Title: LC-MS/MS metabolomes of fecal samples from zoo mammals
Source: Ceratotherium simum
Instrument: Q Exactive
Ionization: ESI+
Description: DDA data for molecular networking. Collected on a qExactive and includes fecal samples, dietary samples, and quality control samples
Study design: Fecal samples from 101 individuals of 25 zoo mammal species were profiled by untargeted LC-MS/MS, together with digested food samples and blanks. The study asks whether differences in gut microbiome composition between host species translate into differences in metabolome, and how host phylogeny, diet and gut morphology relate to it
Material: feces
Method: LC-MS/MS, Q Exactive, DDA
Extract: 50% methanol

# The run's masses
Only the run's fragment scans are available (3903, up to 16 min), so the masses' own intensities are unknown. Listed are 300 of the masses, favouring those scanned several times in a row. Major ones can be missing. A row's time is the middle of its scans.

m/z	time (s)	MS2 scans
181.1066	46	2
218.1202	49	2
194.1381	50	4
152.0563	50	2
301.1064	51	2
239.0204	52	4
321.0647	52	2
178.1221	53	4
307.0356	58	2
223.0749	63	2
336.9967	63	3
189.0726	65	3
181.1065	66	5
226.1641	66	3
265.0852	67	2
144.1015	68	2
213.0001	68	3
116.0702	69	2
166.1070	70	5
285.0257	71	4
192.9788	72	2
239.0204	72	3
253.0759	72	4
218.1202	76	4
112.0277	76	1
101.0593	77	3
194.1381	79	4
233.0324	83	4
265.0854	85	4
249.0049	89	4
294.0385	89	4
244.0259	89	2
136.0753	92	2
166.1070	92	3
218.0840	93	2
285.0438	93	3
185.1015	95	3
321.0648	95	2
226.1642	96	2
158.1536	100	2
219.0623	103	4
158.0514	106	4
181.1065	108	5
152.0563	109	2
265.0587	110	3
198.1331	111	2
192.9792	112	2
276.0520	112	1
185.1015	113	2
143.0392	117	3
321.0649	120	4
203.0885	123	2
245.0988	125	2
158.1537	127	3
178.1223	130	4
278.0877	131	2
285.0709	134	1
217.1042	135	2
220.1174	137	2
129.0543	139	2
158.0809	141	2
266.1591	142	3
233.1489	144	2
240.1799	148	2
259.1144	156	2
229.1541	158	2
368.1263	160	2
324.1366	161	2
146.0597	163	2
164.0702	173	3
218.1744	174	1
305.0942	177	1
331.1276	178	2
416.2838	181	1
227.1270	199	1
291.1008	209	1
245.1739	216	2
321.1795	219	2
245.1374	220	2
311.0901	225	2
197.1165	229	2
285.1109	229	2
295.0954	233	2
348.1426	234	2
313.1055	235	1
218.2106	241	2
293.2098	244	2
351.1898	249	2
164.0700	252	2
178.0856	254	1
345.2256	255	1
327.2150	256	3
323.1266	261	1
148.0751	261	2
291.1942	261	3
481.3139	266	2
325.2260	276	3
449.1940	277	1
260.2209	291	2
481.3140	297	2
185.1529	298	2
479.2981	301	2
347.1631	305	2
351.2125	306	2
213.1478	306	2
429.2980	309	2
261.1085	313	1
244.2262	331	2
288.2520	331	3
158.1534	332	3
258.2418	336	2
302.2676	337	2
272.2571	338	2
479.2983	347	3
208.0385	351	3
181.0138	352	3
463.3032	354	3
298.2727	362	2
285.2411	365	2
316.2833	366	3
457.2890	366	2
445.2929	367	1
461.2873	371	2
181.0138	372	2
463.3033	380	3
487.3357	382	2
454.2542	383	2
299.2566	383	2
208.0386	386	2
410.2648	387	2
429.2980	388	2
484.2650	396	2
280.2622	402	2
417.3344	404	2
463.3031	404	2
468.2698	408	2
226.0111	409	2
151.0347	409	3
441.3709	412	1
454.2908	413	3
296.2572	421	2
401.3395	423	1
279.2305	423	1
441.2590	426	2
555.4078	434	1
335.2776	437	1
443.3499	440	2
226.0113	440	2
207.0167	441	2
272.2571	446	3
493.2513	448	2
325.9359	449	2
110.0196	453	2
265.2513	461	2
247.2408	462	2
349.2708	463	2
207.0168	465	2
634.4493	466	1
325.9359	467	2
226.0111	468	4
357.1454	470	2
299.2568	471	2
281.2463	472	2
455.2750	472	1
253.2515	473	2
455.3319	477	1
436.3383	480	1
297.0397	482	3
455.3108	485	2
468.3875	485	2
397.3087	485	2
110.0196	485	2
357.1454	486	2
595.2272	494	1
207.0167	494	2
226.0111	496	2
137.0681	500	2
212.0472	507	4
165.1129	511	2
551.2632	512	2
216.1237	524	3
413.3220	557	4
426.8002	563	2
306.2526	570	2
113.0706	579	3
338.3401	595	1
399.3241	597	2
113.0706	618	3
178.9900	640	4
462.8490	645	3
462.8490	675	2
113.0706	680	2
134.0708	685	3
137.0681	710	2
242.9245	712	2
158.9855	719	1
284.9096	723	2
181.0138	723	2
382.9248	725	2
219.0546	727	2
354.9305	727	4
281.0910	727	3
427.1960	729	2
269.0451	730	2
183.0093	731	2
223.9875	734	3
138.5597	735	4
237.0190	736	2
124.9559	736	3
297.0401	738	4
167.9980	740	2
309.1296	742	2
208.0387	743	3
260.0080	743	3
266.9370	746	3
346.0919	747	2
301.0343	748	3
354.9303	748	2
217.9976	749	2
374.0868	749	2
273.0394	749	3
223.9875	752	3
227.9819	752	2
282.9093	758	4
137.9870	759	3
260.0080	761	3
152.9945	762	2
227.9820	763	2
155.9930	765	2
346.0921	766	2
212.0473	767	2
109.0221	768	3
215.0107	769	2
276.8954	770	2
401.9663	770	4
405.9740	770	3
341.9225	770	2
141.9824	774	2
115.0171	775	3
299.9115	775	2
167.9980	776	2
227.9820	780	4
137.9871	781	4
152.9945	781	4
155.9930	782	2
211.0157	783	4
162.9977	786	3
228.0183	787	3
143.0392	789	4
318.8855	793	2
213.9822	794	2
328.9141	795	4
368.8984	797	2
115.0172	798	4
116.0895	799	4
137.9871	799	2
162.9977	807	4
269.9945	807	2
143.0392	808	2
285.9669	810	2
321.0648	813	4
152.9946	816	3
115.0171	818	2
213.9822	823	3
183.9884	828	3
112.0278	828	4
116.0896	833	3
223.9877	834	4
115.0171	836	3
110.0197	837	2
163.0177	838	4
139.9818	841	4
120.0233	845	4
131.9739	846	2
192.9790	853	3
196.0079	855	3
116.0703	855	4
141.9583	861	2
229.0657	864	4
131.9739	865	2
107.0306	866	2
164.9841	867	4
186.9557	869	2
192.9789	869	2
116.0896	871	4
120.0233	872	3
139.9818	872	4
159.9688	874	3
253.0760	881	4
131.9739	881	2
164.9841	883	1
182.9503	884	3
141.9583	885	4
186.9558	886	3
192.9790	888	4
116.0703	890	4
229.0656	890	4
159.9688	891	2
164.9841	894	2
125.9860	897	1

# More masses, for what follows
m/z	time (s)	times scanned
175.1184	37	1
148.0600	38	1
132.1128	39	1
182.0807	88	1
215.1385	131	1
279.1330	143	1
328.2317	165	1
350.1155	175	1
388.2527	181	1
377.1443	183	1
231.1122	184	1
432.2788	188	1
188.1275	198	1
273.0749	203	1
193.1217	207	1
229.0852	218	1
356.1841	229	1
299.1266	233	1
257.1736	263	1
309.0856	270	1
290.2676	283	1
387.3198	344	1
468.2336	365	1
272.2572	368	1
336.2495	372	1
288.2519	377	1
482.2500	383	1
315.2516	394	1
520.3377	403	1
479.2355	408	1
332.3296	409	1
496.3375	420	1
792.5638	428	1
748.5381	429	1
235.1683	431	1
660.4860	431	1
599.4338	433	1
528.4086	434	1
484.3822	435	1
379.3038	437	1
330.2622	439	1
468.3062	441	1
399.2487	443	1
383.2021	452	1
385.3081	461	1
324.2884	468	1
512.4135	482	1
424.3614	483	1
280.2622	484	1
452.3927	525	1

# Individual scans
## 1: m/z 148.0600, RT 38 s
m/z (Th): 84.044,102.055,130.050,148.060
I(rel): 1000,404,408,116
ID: Level 2: glutamic acid | C5H9NO4 | [M+H]+ | NC(CCC(=O)O)C(=O)O.
Peak assignments:
- 84.044 C4H6NO+ (CH2O2 + H2O lost)
- 102.055 C4H8NO2+ (CH2O2 lost)
- 130.050 C5H8NO3+ (H2O lost)
- 148.060 C5H10NO4+ (precursor)

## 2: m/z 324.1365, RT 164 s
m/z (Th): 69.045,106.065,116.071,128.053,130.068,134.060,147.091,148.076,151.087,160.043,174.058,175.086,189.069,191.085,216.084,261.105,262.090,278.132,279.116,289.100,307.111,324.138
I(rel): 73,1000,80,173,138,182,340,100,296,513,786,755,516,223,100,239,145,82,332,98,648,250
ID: [M+H]+ of C15H21N3O3S, probably CC1(C)SC(CNC(=O)C(N)c2ccccc2)NC1C(=O)O. (p = 0.71). Likely class: Carboxylic acids and derivatives.
Peak assignments:
- 69.045 C3H5N2+
- 106.065 C7H8N+ (piece *C(N)c1ccccc1)
- 116.071 C5H10NO2+
- 128.053 C6H10NS+ (C9H12N2O3 lost)
- 130.068 C6H12NS+ (C9H10N2O3 lost)
- 134.060 C8H8NO+ (piece *C(=O)C(N)c1ccccc1)
- 147.091 C9H11N2+ (C6H11NO3S lost)
- 148.076 C9H10NO+ (C6H12N2O2S lost)
- 151.087 C8H11N2O+ (piece *NC(=O)C(N)c1ccccc1)
- 160.043 C6H10NO2S+ (piece *C1NC(C(=O)O)C(C)(C)S1)
- 174.058 C7H12NO2S+ (piece *CC1NC(C(=O)O)C(C)(C)S1)
- 175.086 C10H11N2O+ (C5H11NO2S lost)
- 189.069 C7H13N2O2S+ (piece *NCC1NC(C(=O)O)C(C)(C)S1)
- 191.085 C7H15N2O2S+ (piece *NCC1NC(C(=O)O)C(C)(C)S1)
- 216.084 C13H14NS+ (C2H8N2O3 lost)
- 261.105 C14H17N2OS+ (CH5NO2 lost)
- 262.090 C14H16NO2S+ (CH6N2O lost)
- 278.132 C14H20N3OS+ (CH2O2 lost)
- 279.116 C14H19N2O2S+ (CH3NO lost)
- 289.100 C15H17N2O2S+ (H2O + NH3 lost)
- 307.111 C15H19N2O3S+ (NH3 lost)
- 324.138 C15H22N3O3S+ (precursor)
Chance of each structure for C15H21N3O3S [M+H]+:
- 71% CC1(C)SC(CNC(=O)C(N)c2ccccc2)NC1C(=O)O
- 29% not listed

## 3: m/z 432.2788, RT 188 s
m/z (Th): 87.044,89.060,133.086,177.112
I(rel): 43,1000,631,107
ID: [M+NH4]+ of C18H38O10, probably Nonaethylene glycol, OCCOCCOCCOCCOCCOCCOCCOCCOCCO. (p = 0.87). Likely class: Organooxygen compounds.
Peak assignments:
- 87.044 C4H7O2+
- 89.060 C4H9O2+ (piece *CCOCCO)
- 133.086 C6H13O3+ (piece *CCOCCOCCO)
- 177.112 C8H17O4+ (piece *CCOCCOCCOCCO)
Chance of each structure for C18H38O10 [M+NH4]+:
- 87% Nonaethylene glycol, OCCOCCOCCOCCOCCOCCOCCOCCOCCO
- 13% not listed

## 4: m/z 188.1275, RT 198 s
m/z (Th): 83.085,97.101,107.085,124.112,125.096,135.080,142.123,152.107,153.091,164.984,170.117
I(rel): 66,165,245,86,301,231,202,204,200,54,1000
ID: Tentatively 9-amino-9-oxononanoic acid, NC(=O)CCCCCCCC(=O)O (C9H17NO3, [M+H]+). (p = 0.53). Likely class: Fatty Acyls.
Peak assignments:
- 83.085 C6H11+ (C3H7NO3 lost)
- 97.101 C7H13+ (C2H5NO3 lost)
- 107.085 C8H11+
- 124.112 C8H14N+ (CH2O2 + H2O lost)
- 125.096 C8H13O+ (CH5NO2 lost)
- 135.080 C9H11O+ (2 H2O + NH3 lost)
- 142.123 C8H16NO+ (CH2O2 lost)
- 152.107 C9H14NO+ (2 H2O lost)
- 153.091 C9H13O2+ (H2O + NH3 lost)
- 170.117 C9H16NO2+ (H2O lost)
Chance of each structure for C9H17NO3 [M+H]+:
- 53% 9-amino-9-oxononanoic acid, NC(=O)CCCCCCCC(=O)O
- 7% 8-amino-7-oxononanoic acid, CC(N)C(=O)CCCCCC(=O)O
- 5% 8-amino-2-methyl-8-oxooctanoic acid, CC(CCCCCC(N)=O)C(=O)O
- 35% not listed

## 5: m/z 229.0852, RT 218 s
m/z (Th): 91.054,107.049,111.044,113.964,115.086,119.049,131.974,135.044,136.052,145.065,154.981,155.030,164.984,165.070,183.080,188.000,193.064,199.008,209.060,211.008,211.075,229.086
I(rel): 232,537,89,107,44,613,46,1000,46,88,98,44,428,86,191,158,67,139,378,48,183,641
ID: C14H12O3, [M+H]+: Resveratrol or an isomer (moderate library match). Oc1ccc(C=Cc2cc(O)cc(O)c2)cc1.
Peak assignments:
- 91.054 C7H7+ (C7H6O3 lost)
- 107.049 C7H7O+ (C7H6O2 lost)
- 111.044 C6H7O2+ (C8H6O lost)
- 119.049 C8H7O+ (C6H6O2 lost)
- 135.044 C8H7O2+ (C6H6O lost)
- 145.065 C10H9O+ (C4H4O2 lost)
- 165.070 C13H9+ (CH2O2 + H2O lost)
- 183.080 C13H11O+ (CH2O2 lost)
- 193.064 C14H9O+ (2 H2O lost)
- 211.075 C14H11O2+ (H2O lost)
- 229.086 C14H13O3+ (precursor)

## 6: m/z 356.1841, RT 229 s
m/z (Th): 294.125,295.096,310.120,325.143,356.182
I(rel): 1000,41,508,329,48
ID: Putatively Glaucine (C21H25NO4, [M+H]+): COc1cc2c(cc1OC)-c1c(OC)c(OC)cc3c1C(C2)N(C)CC3 Regioisomers cannot be ruled out by MS2.
Peak assignments:
- 294.125 C19H18O3+•
- 310.120 C19H18O4+•
- 325.143 C20H21O4+ (CH5N lost)
- 356.182 C21H26NO4+ (precursor)

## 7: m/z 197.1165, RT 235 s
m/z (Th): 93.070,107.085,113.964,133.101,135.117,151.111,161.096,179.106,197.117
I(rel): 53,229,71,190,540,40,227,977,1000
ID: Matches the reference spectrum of Loliolide. Formula C11H16O3, ion [M+H]+, structure CC1(C)CC(O)CC2(C)OC(=O)C=C12.
Peak assignments:
- 93.070 C7H9+ (C4H8O3 lost)
- 107.085 C8H11+ (C3H6O3 lost)
- 133.101 C10H13+ (CH2O2 + H2O lost)
- 135.117 C10H15+ (CH2O3 lost)
- 151.111 C10H15O+ (CH2O2 lost)
- 161.096 C11H13O+ (2 H2O lost)
- 179.106 C11H15O2+ (H2O lost)
- 197.117 C11H17O3+ (precursor)

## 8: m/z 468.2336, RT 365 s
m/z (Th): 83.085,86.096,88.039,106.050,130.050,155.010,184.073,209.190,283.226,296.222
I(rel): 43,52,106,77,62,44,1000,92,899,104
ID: A weak lead: LPS 14:1, C20H38NO9P, [M+H]+. (p = 0.57).
Peak assignments:
- 83.085 C6H11+
- 86.096 C5H12N+
- 88.039 C3H6NO2+
- 106.050 C3H8NO3+
- 130.050 C5H8NO3+
- 155.010 C3H8O5P+
- 184.073 C5H15NO4P+
- 209.190 C14H25O+
- 283.226 C17H31O3+ (C3H8NO6P lost)
- 296.222 C17H30NO3+ (C3H9O6P lost)

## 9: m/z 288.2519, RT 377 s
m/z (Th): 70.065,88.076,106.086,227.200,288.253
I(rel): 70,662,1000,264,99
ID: Putatively Lauryl diethanolamide (C16H33NO3, [M+H]+): CCCCCCCCCCCC(=O)N(CCO)CCO Branching and double-bond position are not determined by this spectrum.
Peak assignments:
- 70.065 C4H8N+
- 88.076 C4H10NO+
- 106.086 C4H12NO2+ (C12H22O lost)
- 227.200 C14H27O2+ (C2H7NO lost)
- 288.253 C16H34NO3+ (precursor)

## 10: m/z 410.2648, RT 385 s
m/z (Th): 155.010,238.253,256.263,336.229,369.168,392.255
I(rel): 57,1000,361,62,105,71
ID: Lipid LPE O-14:1 (C19H40NO6P, [M+H]+); chains and positions are not fixed. (p = 0.93).
Peak assignments:
- 155.010 C3H8O5P+
- 238.253 C16H32N+ (C3H9O6P lost)
- 256.263 C16H34NO+ (C3H7O5P lost)
- 336.229 C16H35NO4P+ (C3H6O2 lost)
- 392.255 C19H39NO5P+ (H2O lost)

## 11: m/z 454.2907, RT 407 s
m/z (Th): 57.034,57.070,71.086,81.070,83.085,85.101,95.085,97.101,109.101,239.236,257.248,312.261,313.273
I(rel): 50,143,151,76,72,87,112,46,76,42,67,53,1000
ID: LPE 16:0, C21H44NO7P, [M+H]+; lysophosphatidylethanolamine by its class-specific fragments.
Peak assignments:
- 57.034 C3H5O+
- 57.070 C4H9+
- 71.086 C5H11+
- 81.070 C6H9+
- 83.085 C6H11+
- 85.101 C6H13+
- 95.085 C7H11+
- 97.101 C7H13+
- 109.101 C8H13+
- 239.236 C16H31O+
- 257.248 C16H33O2+ (C5H12NO5P lost)
- 313.273 C19H37O3+ (C2H8NO4P lost)

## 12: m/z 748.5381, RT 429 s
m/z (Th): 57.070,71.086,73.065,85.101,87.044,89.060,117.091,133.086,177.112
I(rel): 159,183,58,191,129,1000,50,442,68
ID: [M+NH4]+ of C36H74O14; a weak lead is CCCCCCCCCCOCCOCCOCCOCCOCCOCCOCCOCCOCCOCCOCCOCCOCCO or something close to it. (p = 0.61). Likely class: Organooxygen compounds.
Peak assignments:
- 57.070 C4H9+
- 71.086 C5H11+
- 73.065 C4H9O+
- 85.101 C6H13+
- 87.044 C4H7O2+
- 89.060 C4H9O2+
- 117.091 C6H13O2+
- 133.086 C6H13O3+
- 177.112 C8H17O4+

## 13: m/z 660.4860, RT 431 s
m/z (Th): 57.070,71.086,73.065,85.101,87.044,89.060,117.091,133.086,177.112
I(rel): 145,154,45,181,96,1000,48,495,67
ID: [M+NH4]+ of C32H66O12; a weak lead is CCCCCCCCCCOCCOCCOCCOCCOCCOCCOCCOCCOCCOCCOCCO or something close to it. (p = 0.61). Likely class: Organooxygen compounds.
Peak assignments:
- 57.070 C4H9+
- 71.086 C5H11+
- 73.065 C4H9O+
- 85.101 C6H13+
- 87.044 C4H7O2+
- 89.060 C4H9O2+
- 117.091 C6H13O2+
- 133.086 C6H13O3+
- 177.112 C8H17O4+

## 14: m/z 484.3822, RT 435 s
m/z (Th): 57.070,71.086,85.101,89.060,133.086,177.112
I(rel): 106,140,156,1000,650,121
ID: [M+NH4]+ of C24H50O8; a weak lead is CCCCCCCCCCOCCOCCOCCOCCOCCOCCOCCO or something close to it. (p = 0.67). Likely class: Organooxygen compounds.
Peak assignments:
- 57.070 C4H9+
- 71.086 C5H11+
- 85.101 C6H13+
- 89.060 C4H9O2+
- 133.086 C6H13O3+
- 177.112 C8H17O4+

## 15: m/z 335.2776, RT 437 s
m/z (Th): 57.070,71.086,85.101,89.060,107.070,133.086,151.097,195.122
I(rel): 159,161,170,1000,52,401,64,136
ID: [M+H]+ of C18H38O5; a weak lead is 2-[2-[2-(2-decoxyethoxy)ethoxy]ethoxy]ethanol, CCCCCCCCCCOCCOCCOCCOCCO or something close to it. (p = 0.70). Likely class: Organooxygen compounds.
Peak assignments:
- 57.070 C4H9+
- 71.086 C5H11+
- 85.101 C6H13+
- 107.070 C4H11O3+
- 151.097 C6H15O4+ (C12H24O lost)
- 195.122 C8H19O5+ (C10H20 lost)

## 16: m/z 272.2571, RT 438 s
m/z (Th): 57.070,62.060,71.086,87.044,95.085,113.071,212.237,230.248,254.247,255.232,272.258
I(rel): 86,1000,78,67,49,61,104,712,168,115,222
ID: NAE 14:0, C16H33NO2, [M+H]+; N-acylethanolamine by its class-specific fragments. The spectrum gives chain length, not branching or attachment site.
Peak assignments:
- 57.070 C4H9+
- 62.060 C2H8NO+
- 71.086 C5H11+
- 87.044 C4H7O2+ (C12H27N lost)
- 95.085 C7H11+
- 212.237 C14H30N+ (C2H4O2 lost)
- 230.248 C14H32NO+ (C2H2O lost)
- 254.247 C16H32NO+ (H2O lost)
- 255.232 C16H31O2+ (NH3 lost)
- 272.258 C16H34NO2+ (precursor)

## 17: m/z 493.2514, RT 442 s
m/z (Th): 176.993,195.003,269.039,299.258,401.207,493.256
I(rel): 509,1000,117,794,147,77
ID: Lipid LPG 15:0 (C21H43O9P, [M+Na]+); chains and positions are not fixed. (p = 0.94).
Peak assignments:
- 176.993 C3H7NaO5P+
- 195.003 C3H9NaO6P+
- 269.039 C6H15NaO8P+
- 299.258 C18H35O3+ (C3H8NaO6P lost)
- 401.207 C18H35NaO6P+ (C3H8O3 lost)
- 493.256 C21H43NaO9P+ (precursor)

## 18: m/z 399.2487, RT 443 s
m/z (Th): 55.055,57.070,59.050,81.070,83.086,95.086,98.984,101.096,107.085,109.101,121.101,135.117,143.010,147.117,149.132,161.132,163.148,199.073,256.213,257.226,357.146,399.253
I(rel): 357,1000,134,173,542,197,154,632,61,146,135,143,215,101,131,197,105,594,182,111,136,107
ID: Level 3: C18H39O7P | [M+H]+ | Tri(butoxyethyl)phosphate or isomer | CCCCOCCOP(=O)(OCCOCCCC)OCCOCCCC.
Peak assignments:
- 55.055 C4H7+
- 57.070 C4H9+
- 59.050 C3H7O+
- 83.086 C6H11+
- 98.984 H4O4P+
- 101.096 C6H13O+
- 143.010 C2H8O5P+
- 199.073 C6H16O5P+
- 399.253 C18H40O7P+ (precursor)

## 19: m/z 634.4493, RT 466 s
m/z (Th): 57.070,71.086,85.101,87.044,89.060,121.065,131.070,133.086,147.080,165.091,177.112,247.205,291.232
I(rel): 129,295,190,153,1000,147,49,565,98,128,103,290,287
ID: Putatively Nonoxynol-9 (C33H60O10, [M+NH4]+): CCCCCCCCCc1ccc(OCCOCCOCCOCCOCCOCCOCCOCCOCCO)cc1. Class: Benzenoids / Phenol ethers.
Peak assignments:
- 57.070 C4H9+ (piece *CCCC)
- 71.086 C5H11+ (piece *CCCCC)
- 85.101 C6H13+ (piece *CCCCCC)
- 87.044 C4H7O2+
- 89.060 C4H9O2+ (piece *CCOCCO)
- 121.065 C8H9O+
- 131.070 C6H11O3+
- 133.086 C6H13O3+ (piece *CCOCCOCCO)
- 147.080 C10H11O+
- 165.091 C10H13O2+
- 177.112 C8H17O4+ (piece *CCOCCOCCOCCO)
- 247.205 C17H27O+ (piece *CCOc1ccc(CCCCCCCCC)cc1)
- 291.232 C19H31O2+ (piece *CCOCCOc1ccc(CCCCCCCCC)cc1)

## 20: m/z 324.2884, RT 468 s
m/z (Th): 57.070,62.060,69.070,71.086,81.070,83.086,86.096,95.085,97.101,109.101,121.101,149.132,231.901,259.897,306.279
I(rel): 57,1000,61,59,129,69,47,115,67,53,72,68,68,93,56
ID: Level 3: NAE 18:2 | C20H37NO2 | [M+H]+.
Peak assignments:
- 57.070 C4H9+
- 62.060 C2H8NO+
- 69.070 C5H9+
- 71.086 C5H11+
- 81.070 C6H9+
- 83.086 C6H11+
- 95.085 C7H11+
- 97.101 C7H13+
- 109.101 C8H13+
- 121.101 C9H13+
- 149.132 C11H17+ (C9H21NO2 lost)
- 306.279 C20H36NO+ (H2O lost)

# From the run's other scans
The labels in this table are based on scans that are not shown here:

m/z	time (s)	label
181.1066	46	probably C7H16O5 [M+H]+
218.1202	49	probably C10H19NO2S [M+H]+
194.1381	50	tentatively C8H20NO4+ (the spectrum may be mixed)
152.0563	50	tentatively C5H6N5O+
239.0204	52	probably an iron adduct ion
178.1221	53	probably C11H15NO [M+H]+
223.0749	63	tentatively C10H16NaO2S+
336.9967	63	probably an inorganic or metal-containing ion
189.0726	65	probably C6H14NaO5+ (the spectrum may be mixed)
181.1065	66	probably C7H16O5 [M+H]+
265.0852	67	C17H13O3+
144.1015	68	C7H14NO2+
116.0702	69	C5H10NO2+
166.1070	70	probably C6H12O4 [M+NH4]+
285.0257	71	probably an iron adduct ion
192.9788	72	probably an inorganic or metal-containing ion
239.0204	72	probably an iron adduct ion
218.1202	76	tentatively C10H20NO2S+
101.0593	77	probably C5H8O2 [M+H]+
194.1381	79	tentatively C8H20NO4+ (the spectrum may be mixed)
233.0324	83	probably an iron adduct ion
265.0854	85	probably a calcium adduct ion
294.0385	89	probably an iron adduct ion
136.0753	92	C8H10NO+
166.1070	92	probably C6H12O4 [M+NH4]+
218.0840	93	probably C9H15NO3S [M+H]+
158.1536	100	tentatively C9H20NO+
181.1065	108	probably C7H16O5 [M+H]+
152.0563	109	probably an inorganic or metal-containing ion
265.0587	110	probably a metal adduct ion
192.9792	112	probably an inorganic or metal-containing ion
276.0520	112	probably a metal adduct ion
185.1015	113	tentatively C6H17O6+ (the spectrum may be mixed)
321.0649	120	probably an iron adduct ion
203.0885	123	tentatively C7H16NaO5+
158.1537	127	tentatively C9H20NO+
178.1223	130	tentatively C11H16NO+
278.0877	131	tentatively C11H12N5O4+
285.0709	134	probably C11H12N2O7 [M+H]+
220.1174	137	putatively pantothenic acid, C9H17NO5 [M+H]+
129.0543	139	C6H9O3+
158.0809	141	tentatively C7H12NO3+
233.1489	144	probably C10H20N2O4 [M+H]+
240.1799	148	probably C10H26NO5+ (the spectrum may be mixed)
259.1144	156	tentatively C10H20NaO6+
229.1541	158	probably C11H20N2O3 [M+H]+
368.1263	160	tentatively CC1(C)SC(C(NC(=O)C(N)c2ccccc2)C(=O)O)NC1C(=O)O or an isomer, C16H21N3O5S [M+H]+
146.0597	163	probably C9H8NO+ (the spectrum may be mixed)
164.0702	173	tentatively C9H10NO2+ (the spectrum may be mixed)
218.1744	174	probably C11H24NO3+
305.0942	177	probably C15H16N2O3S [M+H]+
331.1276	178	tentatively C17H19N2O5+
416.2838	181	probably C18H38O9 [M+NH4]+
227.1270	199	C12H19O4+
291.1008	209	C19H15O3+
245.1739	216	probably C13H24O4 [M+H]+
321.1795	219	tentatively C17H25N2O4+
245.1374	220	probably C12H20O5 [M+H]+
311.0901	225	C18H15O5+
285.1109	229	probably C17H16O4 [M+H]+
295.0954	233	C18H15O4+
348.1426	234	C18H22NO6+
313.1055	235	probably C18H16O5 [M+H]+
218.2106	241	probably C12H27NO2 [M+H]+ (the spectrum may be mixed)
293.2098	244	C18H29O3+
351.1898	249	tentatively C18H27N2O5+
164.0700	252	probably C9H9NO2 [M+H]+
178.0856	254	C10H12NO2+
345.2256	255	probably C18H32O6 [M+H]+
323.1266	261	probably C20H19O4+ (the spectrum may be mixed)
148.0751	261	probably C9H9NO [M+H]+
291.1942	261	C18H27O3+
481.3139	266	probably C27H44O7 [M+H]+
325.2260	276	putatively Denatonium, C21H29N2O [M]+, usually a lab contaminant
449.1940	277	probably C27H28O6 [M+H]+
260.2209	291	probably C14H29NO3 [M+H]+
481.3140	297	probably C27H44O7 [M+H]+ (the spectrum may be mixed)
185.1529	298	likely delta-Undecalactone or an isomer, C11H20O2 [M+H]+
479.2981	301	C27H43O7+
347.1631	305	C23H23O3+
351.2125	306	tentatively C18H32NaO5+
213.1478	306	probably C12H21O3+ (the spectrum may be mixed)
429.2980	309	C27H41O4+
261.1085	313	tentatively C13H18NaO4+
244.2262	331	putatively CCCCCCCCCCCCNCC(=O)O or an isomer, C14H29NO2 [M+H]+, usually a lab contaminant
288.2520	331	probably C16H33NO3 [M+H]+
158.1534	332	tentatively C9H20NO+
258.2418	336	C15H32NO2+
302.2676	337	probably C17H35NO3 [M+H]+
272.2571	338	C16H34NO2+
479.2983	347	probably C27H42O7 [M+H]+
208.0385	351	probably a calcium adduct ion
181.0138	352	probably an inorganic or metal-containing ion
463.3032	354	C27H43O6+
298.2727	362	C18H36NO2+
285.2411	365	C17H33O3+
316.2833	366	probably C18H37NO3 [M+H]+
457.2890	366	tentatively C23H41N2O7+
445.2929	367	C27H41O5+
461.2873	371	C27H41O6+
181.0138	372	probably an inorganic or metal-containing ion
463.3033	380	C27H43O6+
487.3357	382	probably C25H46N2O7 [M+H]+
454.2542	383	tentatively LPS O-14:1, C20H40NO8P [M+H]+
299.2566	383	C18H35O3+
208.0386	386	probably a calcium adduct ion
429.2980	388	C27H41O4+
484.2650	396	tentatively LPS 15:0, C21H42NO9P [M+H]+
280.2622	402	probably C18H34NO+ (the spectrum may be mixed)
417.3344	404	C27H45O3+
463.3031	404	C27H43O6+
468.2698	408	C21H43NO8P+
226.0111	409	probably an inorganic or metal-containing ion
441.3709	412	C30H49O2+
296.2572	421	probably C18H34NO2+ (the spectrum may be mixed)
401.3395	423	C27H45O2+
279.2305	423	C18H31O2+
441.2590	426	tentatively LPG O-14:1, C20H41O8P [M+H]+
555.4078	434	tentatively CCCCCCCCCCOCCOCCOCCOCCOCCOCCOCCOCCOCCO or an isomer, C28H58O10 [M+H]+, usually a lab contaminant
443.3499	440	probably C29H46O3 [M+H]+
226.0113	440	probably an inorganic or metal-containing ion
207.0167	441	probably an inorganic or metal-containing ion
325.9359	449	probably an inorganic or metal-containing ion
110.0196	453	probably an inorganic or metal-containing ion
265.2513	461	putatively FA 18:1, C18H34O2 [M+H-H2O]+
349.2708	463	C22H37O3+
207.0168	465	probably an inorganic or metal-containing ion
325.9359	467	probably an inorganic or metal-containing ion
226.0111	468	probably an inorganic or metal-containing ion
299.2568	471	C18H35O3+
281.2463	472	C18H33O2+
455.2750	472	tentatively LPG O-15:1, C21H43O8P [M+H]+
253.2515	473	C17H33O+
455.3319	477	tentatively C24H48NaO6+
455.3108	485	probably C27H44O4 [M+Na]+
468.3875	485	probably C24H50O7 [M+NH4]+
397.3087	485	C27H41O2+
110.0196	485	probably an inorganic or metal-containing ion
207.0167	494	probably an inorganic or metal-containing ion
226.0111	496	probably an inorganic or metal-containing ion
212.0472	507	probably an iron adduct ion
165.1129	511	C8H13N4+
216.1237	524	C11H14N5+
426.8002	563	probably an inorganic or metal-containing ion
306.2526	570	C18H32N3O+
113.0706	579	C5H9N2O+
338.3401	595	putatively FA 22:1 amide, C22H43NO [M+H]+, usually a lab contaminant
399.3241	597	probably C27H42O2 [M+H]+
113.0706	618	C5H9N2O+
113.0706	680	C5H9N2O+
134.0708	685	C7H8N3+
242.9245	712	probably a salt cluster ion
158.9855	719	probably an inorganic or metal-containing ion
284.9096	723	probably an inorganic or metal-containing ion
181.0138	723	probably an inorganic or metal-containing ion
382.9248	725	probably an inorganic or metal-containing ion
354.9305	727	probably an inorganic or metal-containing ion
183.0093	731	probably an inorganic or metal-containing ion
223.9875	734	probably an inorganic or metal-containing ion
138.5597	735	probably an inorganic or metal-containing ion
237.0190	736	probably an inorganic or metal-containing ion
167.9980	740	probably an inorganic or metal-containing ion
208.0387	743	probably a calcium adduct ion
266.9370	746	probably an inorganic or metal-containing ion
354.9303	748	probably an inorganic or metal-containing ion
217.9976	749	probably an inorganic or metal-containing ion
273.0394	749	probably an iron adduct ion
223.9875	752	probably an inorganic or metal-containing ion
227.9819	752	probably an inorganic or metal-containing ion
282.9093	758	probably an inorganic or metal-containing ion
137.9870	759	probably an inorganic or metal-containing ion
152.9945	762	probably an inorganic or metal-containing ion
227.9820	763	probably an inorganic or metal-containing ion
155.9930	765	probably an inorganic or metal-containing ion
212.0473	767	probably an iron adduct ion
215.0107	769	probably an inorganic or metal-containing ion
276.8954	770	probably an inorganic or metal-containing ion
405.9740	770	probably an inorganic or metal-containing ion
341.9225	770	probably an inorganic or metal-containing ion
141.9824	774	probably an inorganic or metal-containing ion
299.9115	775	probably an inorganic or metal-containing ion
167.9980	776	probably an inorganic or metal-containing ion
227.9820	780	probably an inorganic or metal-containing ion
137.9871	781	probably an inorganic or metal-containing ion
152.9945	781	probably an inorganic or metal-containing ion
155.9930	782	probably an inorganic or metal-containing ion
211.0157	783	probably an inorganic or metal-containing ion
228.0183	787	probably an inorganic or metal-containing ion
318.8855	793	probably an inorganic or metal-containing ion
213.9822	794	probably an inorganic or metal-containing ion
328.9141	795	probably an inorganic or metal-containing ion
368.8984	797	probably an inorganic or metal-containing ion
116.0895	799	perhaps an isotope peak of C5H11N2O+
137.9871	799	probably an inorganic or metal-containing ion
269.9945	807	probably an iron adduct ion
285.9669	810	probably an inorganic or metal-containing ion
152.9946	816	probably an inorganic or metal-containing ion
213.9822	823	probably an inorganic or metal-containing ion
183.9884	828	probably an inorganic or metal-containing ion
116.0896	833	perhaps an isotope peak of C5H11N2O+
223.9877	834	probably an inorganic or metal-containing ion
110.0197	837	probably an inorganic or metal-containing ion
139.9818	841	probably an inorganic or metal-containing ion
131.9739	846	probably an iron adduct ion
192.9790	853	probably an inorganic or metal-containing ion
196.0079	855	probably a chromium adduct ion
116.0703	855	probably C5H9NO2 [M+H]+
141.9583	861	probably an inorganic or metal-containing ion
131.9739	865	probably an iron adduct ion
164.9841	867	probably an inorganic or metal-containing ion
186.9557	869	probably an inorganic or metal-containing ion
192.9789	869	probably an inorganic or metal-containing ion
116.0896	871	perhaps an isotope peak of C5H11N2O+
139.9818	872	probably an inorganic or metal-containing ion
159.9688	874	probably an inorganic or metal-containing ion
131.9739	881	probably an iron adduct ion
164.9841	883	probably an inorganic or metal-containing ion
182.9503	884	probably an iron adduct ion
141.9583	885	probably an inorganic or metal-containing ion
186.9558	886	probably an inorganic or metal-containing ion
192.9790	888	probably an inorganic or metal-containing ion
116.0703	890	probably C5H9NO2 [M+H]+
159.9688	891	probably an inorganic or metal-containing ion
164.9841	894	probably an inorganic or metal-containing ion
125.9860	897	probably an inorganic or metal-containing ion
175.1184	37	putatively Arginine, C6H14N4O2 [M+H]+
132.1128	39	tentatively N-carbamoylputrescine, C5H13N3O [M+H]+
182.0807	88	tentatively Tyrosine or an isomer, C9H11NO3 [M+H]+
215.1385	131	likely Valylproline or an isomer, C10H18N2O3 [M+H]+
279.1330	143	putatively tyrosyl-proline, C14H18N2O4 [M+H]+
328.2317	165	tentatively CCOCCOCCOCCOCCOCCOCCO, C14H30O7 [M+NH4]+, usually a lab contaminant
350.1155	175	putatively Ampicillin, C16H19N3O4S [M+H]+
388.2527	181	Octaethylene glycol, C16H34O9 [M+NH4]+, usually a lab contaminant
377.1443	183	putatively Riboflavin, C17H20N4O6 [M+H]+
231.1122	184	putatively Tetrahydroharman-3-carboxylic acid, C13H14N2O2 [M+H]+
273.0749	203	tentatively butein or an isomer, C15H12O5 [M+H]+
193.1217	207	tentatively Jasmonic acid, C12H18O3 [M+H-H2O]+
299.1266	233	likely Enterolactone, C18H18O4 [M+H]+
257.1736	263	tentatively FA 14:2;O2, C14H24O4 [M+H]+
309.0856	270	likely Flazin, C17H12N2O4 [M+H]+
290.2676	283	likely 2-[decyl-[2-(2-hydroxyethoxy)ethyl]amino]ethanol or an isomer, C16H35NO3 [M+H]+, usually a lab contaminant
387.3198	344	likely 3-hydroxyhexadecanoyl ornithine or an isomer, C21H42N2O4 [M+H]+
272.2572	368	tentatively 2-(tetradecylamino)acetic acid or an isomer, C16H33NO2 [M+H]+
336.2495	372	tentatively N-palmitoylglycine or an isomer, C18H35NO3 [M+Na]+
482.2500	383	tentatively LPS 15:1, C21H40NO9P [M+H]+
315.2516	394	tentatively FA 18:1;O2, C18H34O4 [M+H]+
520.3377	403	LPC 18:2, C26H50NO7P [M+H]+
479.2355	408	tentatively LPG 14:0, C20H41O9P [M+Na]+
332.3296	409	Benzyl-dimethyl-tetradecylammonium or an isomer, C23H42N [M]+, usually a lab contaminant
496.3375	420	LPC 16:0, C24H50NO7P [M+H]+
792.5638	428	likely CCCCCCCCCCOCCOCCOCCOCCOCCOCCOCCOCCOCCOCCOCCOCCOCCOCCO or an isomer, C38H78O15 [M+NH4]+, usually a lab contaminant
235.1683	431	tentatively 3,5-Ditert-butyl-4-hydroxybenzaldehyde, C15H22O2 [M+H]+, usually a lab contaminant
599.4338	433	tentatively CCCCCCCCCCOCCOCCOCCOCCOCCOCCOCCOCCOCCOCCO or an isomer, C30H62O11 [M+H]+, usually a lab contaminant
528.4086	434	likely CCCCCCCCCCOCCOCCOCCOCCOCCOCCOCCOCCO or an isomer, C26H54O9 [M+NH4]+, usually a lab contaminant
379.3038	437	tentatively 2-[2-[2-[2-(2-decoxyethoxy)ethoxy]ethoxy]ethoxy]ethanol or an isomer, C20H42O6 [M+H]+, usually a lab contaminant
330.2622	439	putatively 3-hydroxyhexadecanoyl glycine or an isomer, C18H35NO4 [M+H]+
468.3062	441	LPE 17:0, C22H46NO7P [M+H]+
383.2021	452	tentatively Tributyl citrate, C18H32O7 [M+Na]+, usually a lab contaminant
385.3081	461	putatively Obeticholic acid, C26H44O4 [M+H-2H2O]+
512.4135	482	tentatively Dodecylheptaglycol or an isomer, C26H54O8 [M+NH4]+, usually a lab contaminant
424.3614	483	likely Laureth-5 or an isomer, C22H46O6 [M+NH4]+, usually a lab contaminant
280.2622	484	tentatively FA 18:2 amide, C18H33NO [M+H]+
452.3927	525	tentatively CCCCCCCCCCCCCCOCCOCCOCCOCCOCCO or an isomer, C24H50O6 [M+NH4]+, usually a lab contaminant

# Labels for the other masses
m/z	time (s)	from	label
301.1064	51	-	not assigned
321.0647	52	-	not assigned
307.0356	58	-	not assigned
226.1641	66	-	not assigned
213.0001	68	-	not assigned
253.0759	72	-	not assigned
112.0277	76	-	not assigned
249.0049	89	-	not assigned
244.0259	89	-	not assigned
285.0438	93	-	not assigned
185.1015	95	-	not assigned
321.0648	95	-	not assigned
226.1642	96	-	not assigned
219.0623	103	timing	probably [M+K]+ of the molecule that gives 181.1065 (C7H16O5)
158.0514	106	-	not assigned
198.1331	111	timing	probably [M+NH4]+ of the molecule that gives 181.1065 (C7H16O5)
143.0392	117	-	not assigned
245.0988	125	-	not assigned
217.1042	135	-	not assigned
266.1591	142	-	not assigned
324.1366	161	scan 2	likely CC1(C)SC(CNC(=O)C(N)c2ccccc2)NC1C(=O)O, C15H21N3O3S [M+H]+
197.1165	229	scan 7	putatively Loliolide, C11H16O3 [M+H]+
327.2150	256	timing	probably [M+H-H2O]+ of the molecule that gives 345.2256 (C18H32O6)
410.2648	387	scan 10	LPE O-14:1, C19H40NO6P [M+H]+
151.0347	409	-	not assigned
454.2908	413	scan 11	LPE 16:0, C21H44NO7P [M+H]+
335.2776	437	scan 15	tentatively 2-[2-[2-(2-decoxyethoxy)ethoxy]ethoxy]ethanol or an isomer, C18H38O5 [M+H]+, usually a lab contaminant
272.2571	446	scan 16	NAE 14:0, C16H33NO2 [M+H]+
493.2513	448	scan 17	LPG 15:0, C21H43O9P [M+Na]+
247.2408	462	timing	probably [M+H-2H2O]+ of the molecule that gives 265.2513 (putatively FA 18:1)
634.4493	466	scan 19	putatively Nonoxynol-9, C33H60O10 [M+NH4]+, usually a lab contaminant
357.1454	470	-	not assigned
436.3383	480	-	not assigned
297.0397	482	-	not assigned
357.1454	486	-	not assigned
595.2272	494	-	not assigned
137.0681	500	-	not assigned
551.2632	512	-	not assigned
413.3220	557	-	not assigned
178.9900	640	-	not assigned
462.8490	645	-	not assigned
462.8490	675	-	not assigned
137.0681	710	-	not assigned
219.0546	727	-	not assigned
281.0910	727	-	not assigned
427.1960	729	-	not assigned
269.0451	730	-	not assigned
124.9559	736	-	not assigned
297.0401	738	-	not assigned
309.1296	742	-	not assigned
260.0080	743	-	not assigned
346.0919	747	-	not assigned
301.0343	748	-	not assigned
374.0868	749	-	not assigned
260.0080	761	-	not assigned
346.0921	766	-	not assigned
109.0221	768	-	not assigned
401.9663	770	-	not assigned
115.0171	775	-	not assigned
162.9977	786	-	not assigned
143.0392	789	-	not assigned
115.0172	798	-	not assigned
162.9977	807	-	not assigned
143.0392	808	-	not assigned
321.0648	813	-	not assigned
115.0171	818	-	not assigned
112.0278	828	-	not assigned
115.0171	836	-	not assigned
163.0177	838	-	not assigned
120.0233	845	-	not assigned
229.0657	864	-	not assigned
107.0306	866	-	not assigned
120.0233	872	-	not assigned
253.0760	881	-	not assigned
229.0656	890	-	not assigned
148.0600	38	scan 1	putatively glutamic acid, C5H9NO4 [M+H]+
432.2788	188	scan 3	likely Nonaethylene glycol, C18H38O10 [M+NH4]+, usually a lab contaminant
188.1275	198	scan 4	tentatively 9-amino-9-oxononanoic acid, C9H17NO3 [M+H]+
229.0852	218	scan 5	tentatively Resveratrol or an isomer, C14H12O3 [M+H]+
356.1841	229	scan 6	putatively Glaucine, C21H25NO4 [M+H]+
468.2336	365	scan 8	tentatively LPS 14:1, C20H38NO9P [M+H]+
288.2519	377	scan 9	putatively Lauryl diethanolamide or an isomer, C16H33NO3 [M+H]+, usually a lab contaminant
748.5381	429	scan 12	tentatively CCCCCCCCCCOCCOCCOCCOCCOCCOCCOCCOCCOCCOCCOCCOCCOCCO or an isomer, C36H74O14 [M+NH4]+, usually a lab contaminant
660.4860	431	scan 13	tentatively CCCCCCCCCCOCCOCCOCCOCCOCCOCCOCCOCCOCCOCCOCCO or an isomer, C32H66O12 [M+NH4]+, usually a lab contaminant
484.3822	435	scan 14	tentatively CCCCCCCCCCOCCOCCOCCOCCOCCOCCOCCO or an isomer, C24H50O8 [M+NH4]+, usually a lab contaminant
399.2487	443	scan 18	tentatively Tri(butoxyethyl)phosphate or an isomer, C18H39O7P [M+H]+, usually a lab contaminant
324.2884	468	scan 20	NAE 18:2, C20H37NO2 [M+H]+

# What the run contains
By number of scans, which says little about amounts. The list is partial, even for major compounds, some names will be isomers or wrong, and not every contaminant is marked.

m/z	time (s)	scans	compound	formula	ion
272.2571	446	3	NAE 14:0	C16H33NO2	[M+H]+
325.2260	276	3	putatively Denatonium, usually a lab contaminant	C21H29N2O	[M]+
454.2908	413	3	LPE 16:0	C21H44NO7P	[M+H]+
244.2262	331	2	putatively CCCCCCCCCCCCNCC(=O)O or an isomer, usually a lab contaminant	C14H29NO2	[M+H]+
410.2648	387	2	LPE O-14:1	C19H40NO6P	[M+H]+
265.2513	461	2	putatively FA 18:1	C18H34O2	[M+H-H2O]+
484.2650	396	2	tentatively LPS 15:0	C21H42NO9P	[M+H]+
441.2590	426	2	tentatively LPG O-14:1	C20H41O8P	[M+H]+
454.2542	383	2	tentatively LPS O-14:1	C20H40NO8P	[M+H]+
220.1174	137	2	putatively pantothenic acid	C9H17NO5	[M+H]+
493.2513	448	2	LPG 15:0	C21H43O9P	[M+Na]+
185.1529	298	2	likely delta-Undecalactone or an isomer	C11H20O2	[M+H]+
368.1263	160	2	tentatively CC1(C)SC(C(NC(=O)C(N)c2ccccc2)C(=O)O)NC1C(=O)O or an isomer	C16H21N3O5S	[M+H]+
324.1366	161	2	likely CC1(C)SC(CNC(=O)C(N)c2ccccc2)NC1C(=O)O	C15H21N3O3S	[M+H]+
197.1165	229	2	putatively Loliolide	C11H16O3	[M+H]+
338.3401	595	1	putatively FA 22:1 amide, usually a lab contaminant	C22H43NO	[M+H]+
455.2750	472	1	tentatively LPG O-15:1	C21H43O8P	[M+H]+
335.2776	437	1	tentatively 2-[2-[2-(2-decoxyethoxy)ethoxy]ethoxy]ethanol or an isomer, usually a lab contaminant	C18H38O5	[M+H]+
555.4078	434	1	tentatively CCCCCCCCCCOCCOCCOCCOCCOCCOCCOCCOCCOCCO or an isomer, usually a lab contaminant	C28H58O10	[M+H]+
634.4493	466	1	putatively Nonoxynol-9, usually a lab contaminant	C33H60O10	[M+NH4]+
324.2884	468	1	NAE 18:2	C20H37NO2	[M+H]+
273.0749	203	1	tentatively butein or an isomer	C15H12O5	[M+H]+
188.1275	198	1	tentatively 9-amino-9-oxononanoic acid	C9H17NO3	[M+H]+
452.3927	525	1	tentatively CCCCCCCCCCCCCCOCCOCCOCCOCCOCCO or an isomer, usually a lab contaminant	C24H50O6	[M+NH4]+
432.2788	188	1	likely Nonaethylene glycol, usually a lab contaminant	C18H38O10	[M+NH4]+
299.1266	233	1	likely Enterolactone	C18H18O4	[M+H]+
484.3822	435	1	tentatively CCCCCCCCCCOCCOCCOCCOCCOCCOCCOCCO or an isomer, usually a lab contaminant	C24H50O8	[M+NH4]+
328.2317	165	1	tentatively CCOCCOCCOCCOCCOCCOCCO, usually a lab contaminant	C14H30O7	[M+NH4]+
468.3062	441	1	LPE 17:0	C22H46NO7P	[M+H]+
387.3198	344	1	likely 3-hydroxyhexadecanoyl ornithine or an isomer	C21H42N2O4	[M+H]+
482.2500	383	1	tentatively LPS 15:1	C21H40NO9P	[M+H]+
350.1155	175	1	putatively Ampicillin	C16H19N3O4S	[M+H]+
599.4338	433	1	tentatively CCCCCCCCCCOCCOCCOCCOCCOCCOCCOCCOCCOCCOCCO or an isomer, usually a lab contaminant	C30H62O11	[M+H]+
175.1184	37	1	putatively Arginine	C6H14N4O2	[M+H]+
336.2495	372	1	tentatively N-palmitoylglycine or an isomer	C18H35NO3	[M+Na]+
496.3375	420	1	LPC 16:0	C24H50NO7P	[M+H]+
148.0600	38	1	putatively glutamic acid	C5H9NO4	[M+H]+
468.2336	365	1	tentatively LPS 14:1	C20H38NO9P	[M+H]+
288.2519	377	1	putatively Lauryl diethanolamide or an isomer, usually a lab contaminant	C16H33NO3	[M+H]+
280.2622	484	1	tentatively FA 18:2 amide	C18H33NO	[M+H]+
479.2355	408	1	tentatively LPG 14:0	C20H41O9P	[M+Na]+
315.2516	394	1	tentatively FA 18:1;O2	C18H34O4	[M+H]+
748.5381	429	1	tentatively CCCCCCCCCCOCCOCCOCCOCCOCCOCCOCCOCCOCCOCCOCCOCCOCCO or an isomer, usually a lab contaminant	C36H74O14	[M+NH4]+
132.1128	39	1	tentatively N-carbamoylputrescine	C5H13N3O	[M+H]+
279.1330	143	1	putatively tyrosyl-proline	C14H18N2O4	[M+H]+
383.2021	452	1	tentatively Tributyl citrate, usually a lab contaminant	C18H32O7	[M+Na]+
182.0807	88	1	tentatively Tyrosine or an isomer	C9H11NO3	[M+H]+
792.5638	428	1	likely CCCCCCCCCCOCCOCCOCCOCCOCCOCCOCCOCCOCCOCCOCCOCCOCCOCCO or an isomer, usually a lab contaminant	C38H78O15	[M+NH4]+
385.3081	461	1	putatively Obeticholic acid	C26H44O4	[M+H-2H2O]+
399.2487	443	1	tentatively Tri(butoxyethyl)phosphate or an isomer, usually a lab contaminant	C18H39O7P	[M+H]+
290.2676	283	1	likely 2-[decyl-[2-(2-hydroxyethoxy)ethyl]amino]ethanol or an isomer, usually a lab contaminant	C16H35NO3	[M+H]+
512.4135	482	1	tentatively Dodecylheptaglycol or an isomer, usually a lab contaminant	C26H54O8	[M+NH4]+
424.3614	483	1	likely Laureth-5 or an isomer, usually a lab contaminant	C22H46O6	[M+NH4]+
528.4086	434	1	likely CCCCCCCCCCOCCOCCOCCOCCOCCOCCOCCOCCO or an isomer, usually a lab contaminant	C26H54O9	[M+NH4]+
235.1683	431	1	tentatively 3,5-Ditert-butyl-4-hydroxybenzaldehyde, usually a lab contaminant	C15H22O2	[M+H]+
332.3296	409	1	Benzyl-dimethyl-tetradecylammonium or an isomer, usually a lab contaminant	C23H42N	[M]+
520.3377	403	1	LPC 18:2	C26H50NO7P	[M+H]+
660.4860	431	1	tentatively CCCCCCCCCCOCCOCCOCCOCCOCCOCCOCCOCCOCCOCCOCCO or an isomer, usually a lab contaminant	C32H66O12	[M+NH4]+
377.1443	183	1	putatively Riboflavin	C17H20N4O6	[M+H]+
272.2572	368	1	tentatively 2-(tetradecylamino)acetic acid or an isomer	C16H33NO2	[M+H]+
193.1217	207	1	tentatively Jasmonic acid	C12H18O3	[M+H-H2O]+
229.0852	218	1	tentatively Resveratrol or an isomer	C14H12O3	[M+H]+
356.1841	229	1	putatively Glaucine	C21H25NO4	[M+H]+
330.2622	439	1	putatively 3-hydroxyhexadecanoyl glycine or an isomer	C18H35NO4	[M+H]+
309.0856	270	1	likely Flazin	C17H12N2O4	[M+H]+
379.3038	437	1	tentatively 2-[2-[2-[2-(2-decoxyethoxy)ethoxy]ethoxy]ethoxy]ethanol or an isomer, usually a lab contaminant	C20H42O6	[M+H]+
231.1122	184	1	putatively Tetrahydroharman-3-carboxylic acid	C13H14N2O2	[M+H]+
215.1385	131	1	likely Valylproline or an isomer	C10H18N2O3	[M+H]+
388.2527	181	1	Octaethylene glycol, usually a lab contaminant	C16H34O9	[M+NH4]+
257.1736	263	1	tentatively FA 14:2;O2	C14H24O4	[M+H]+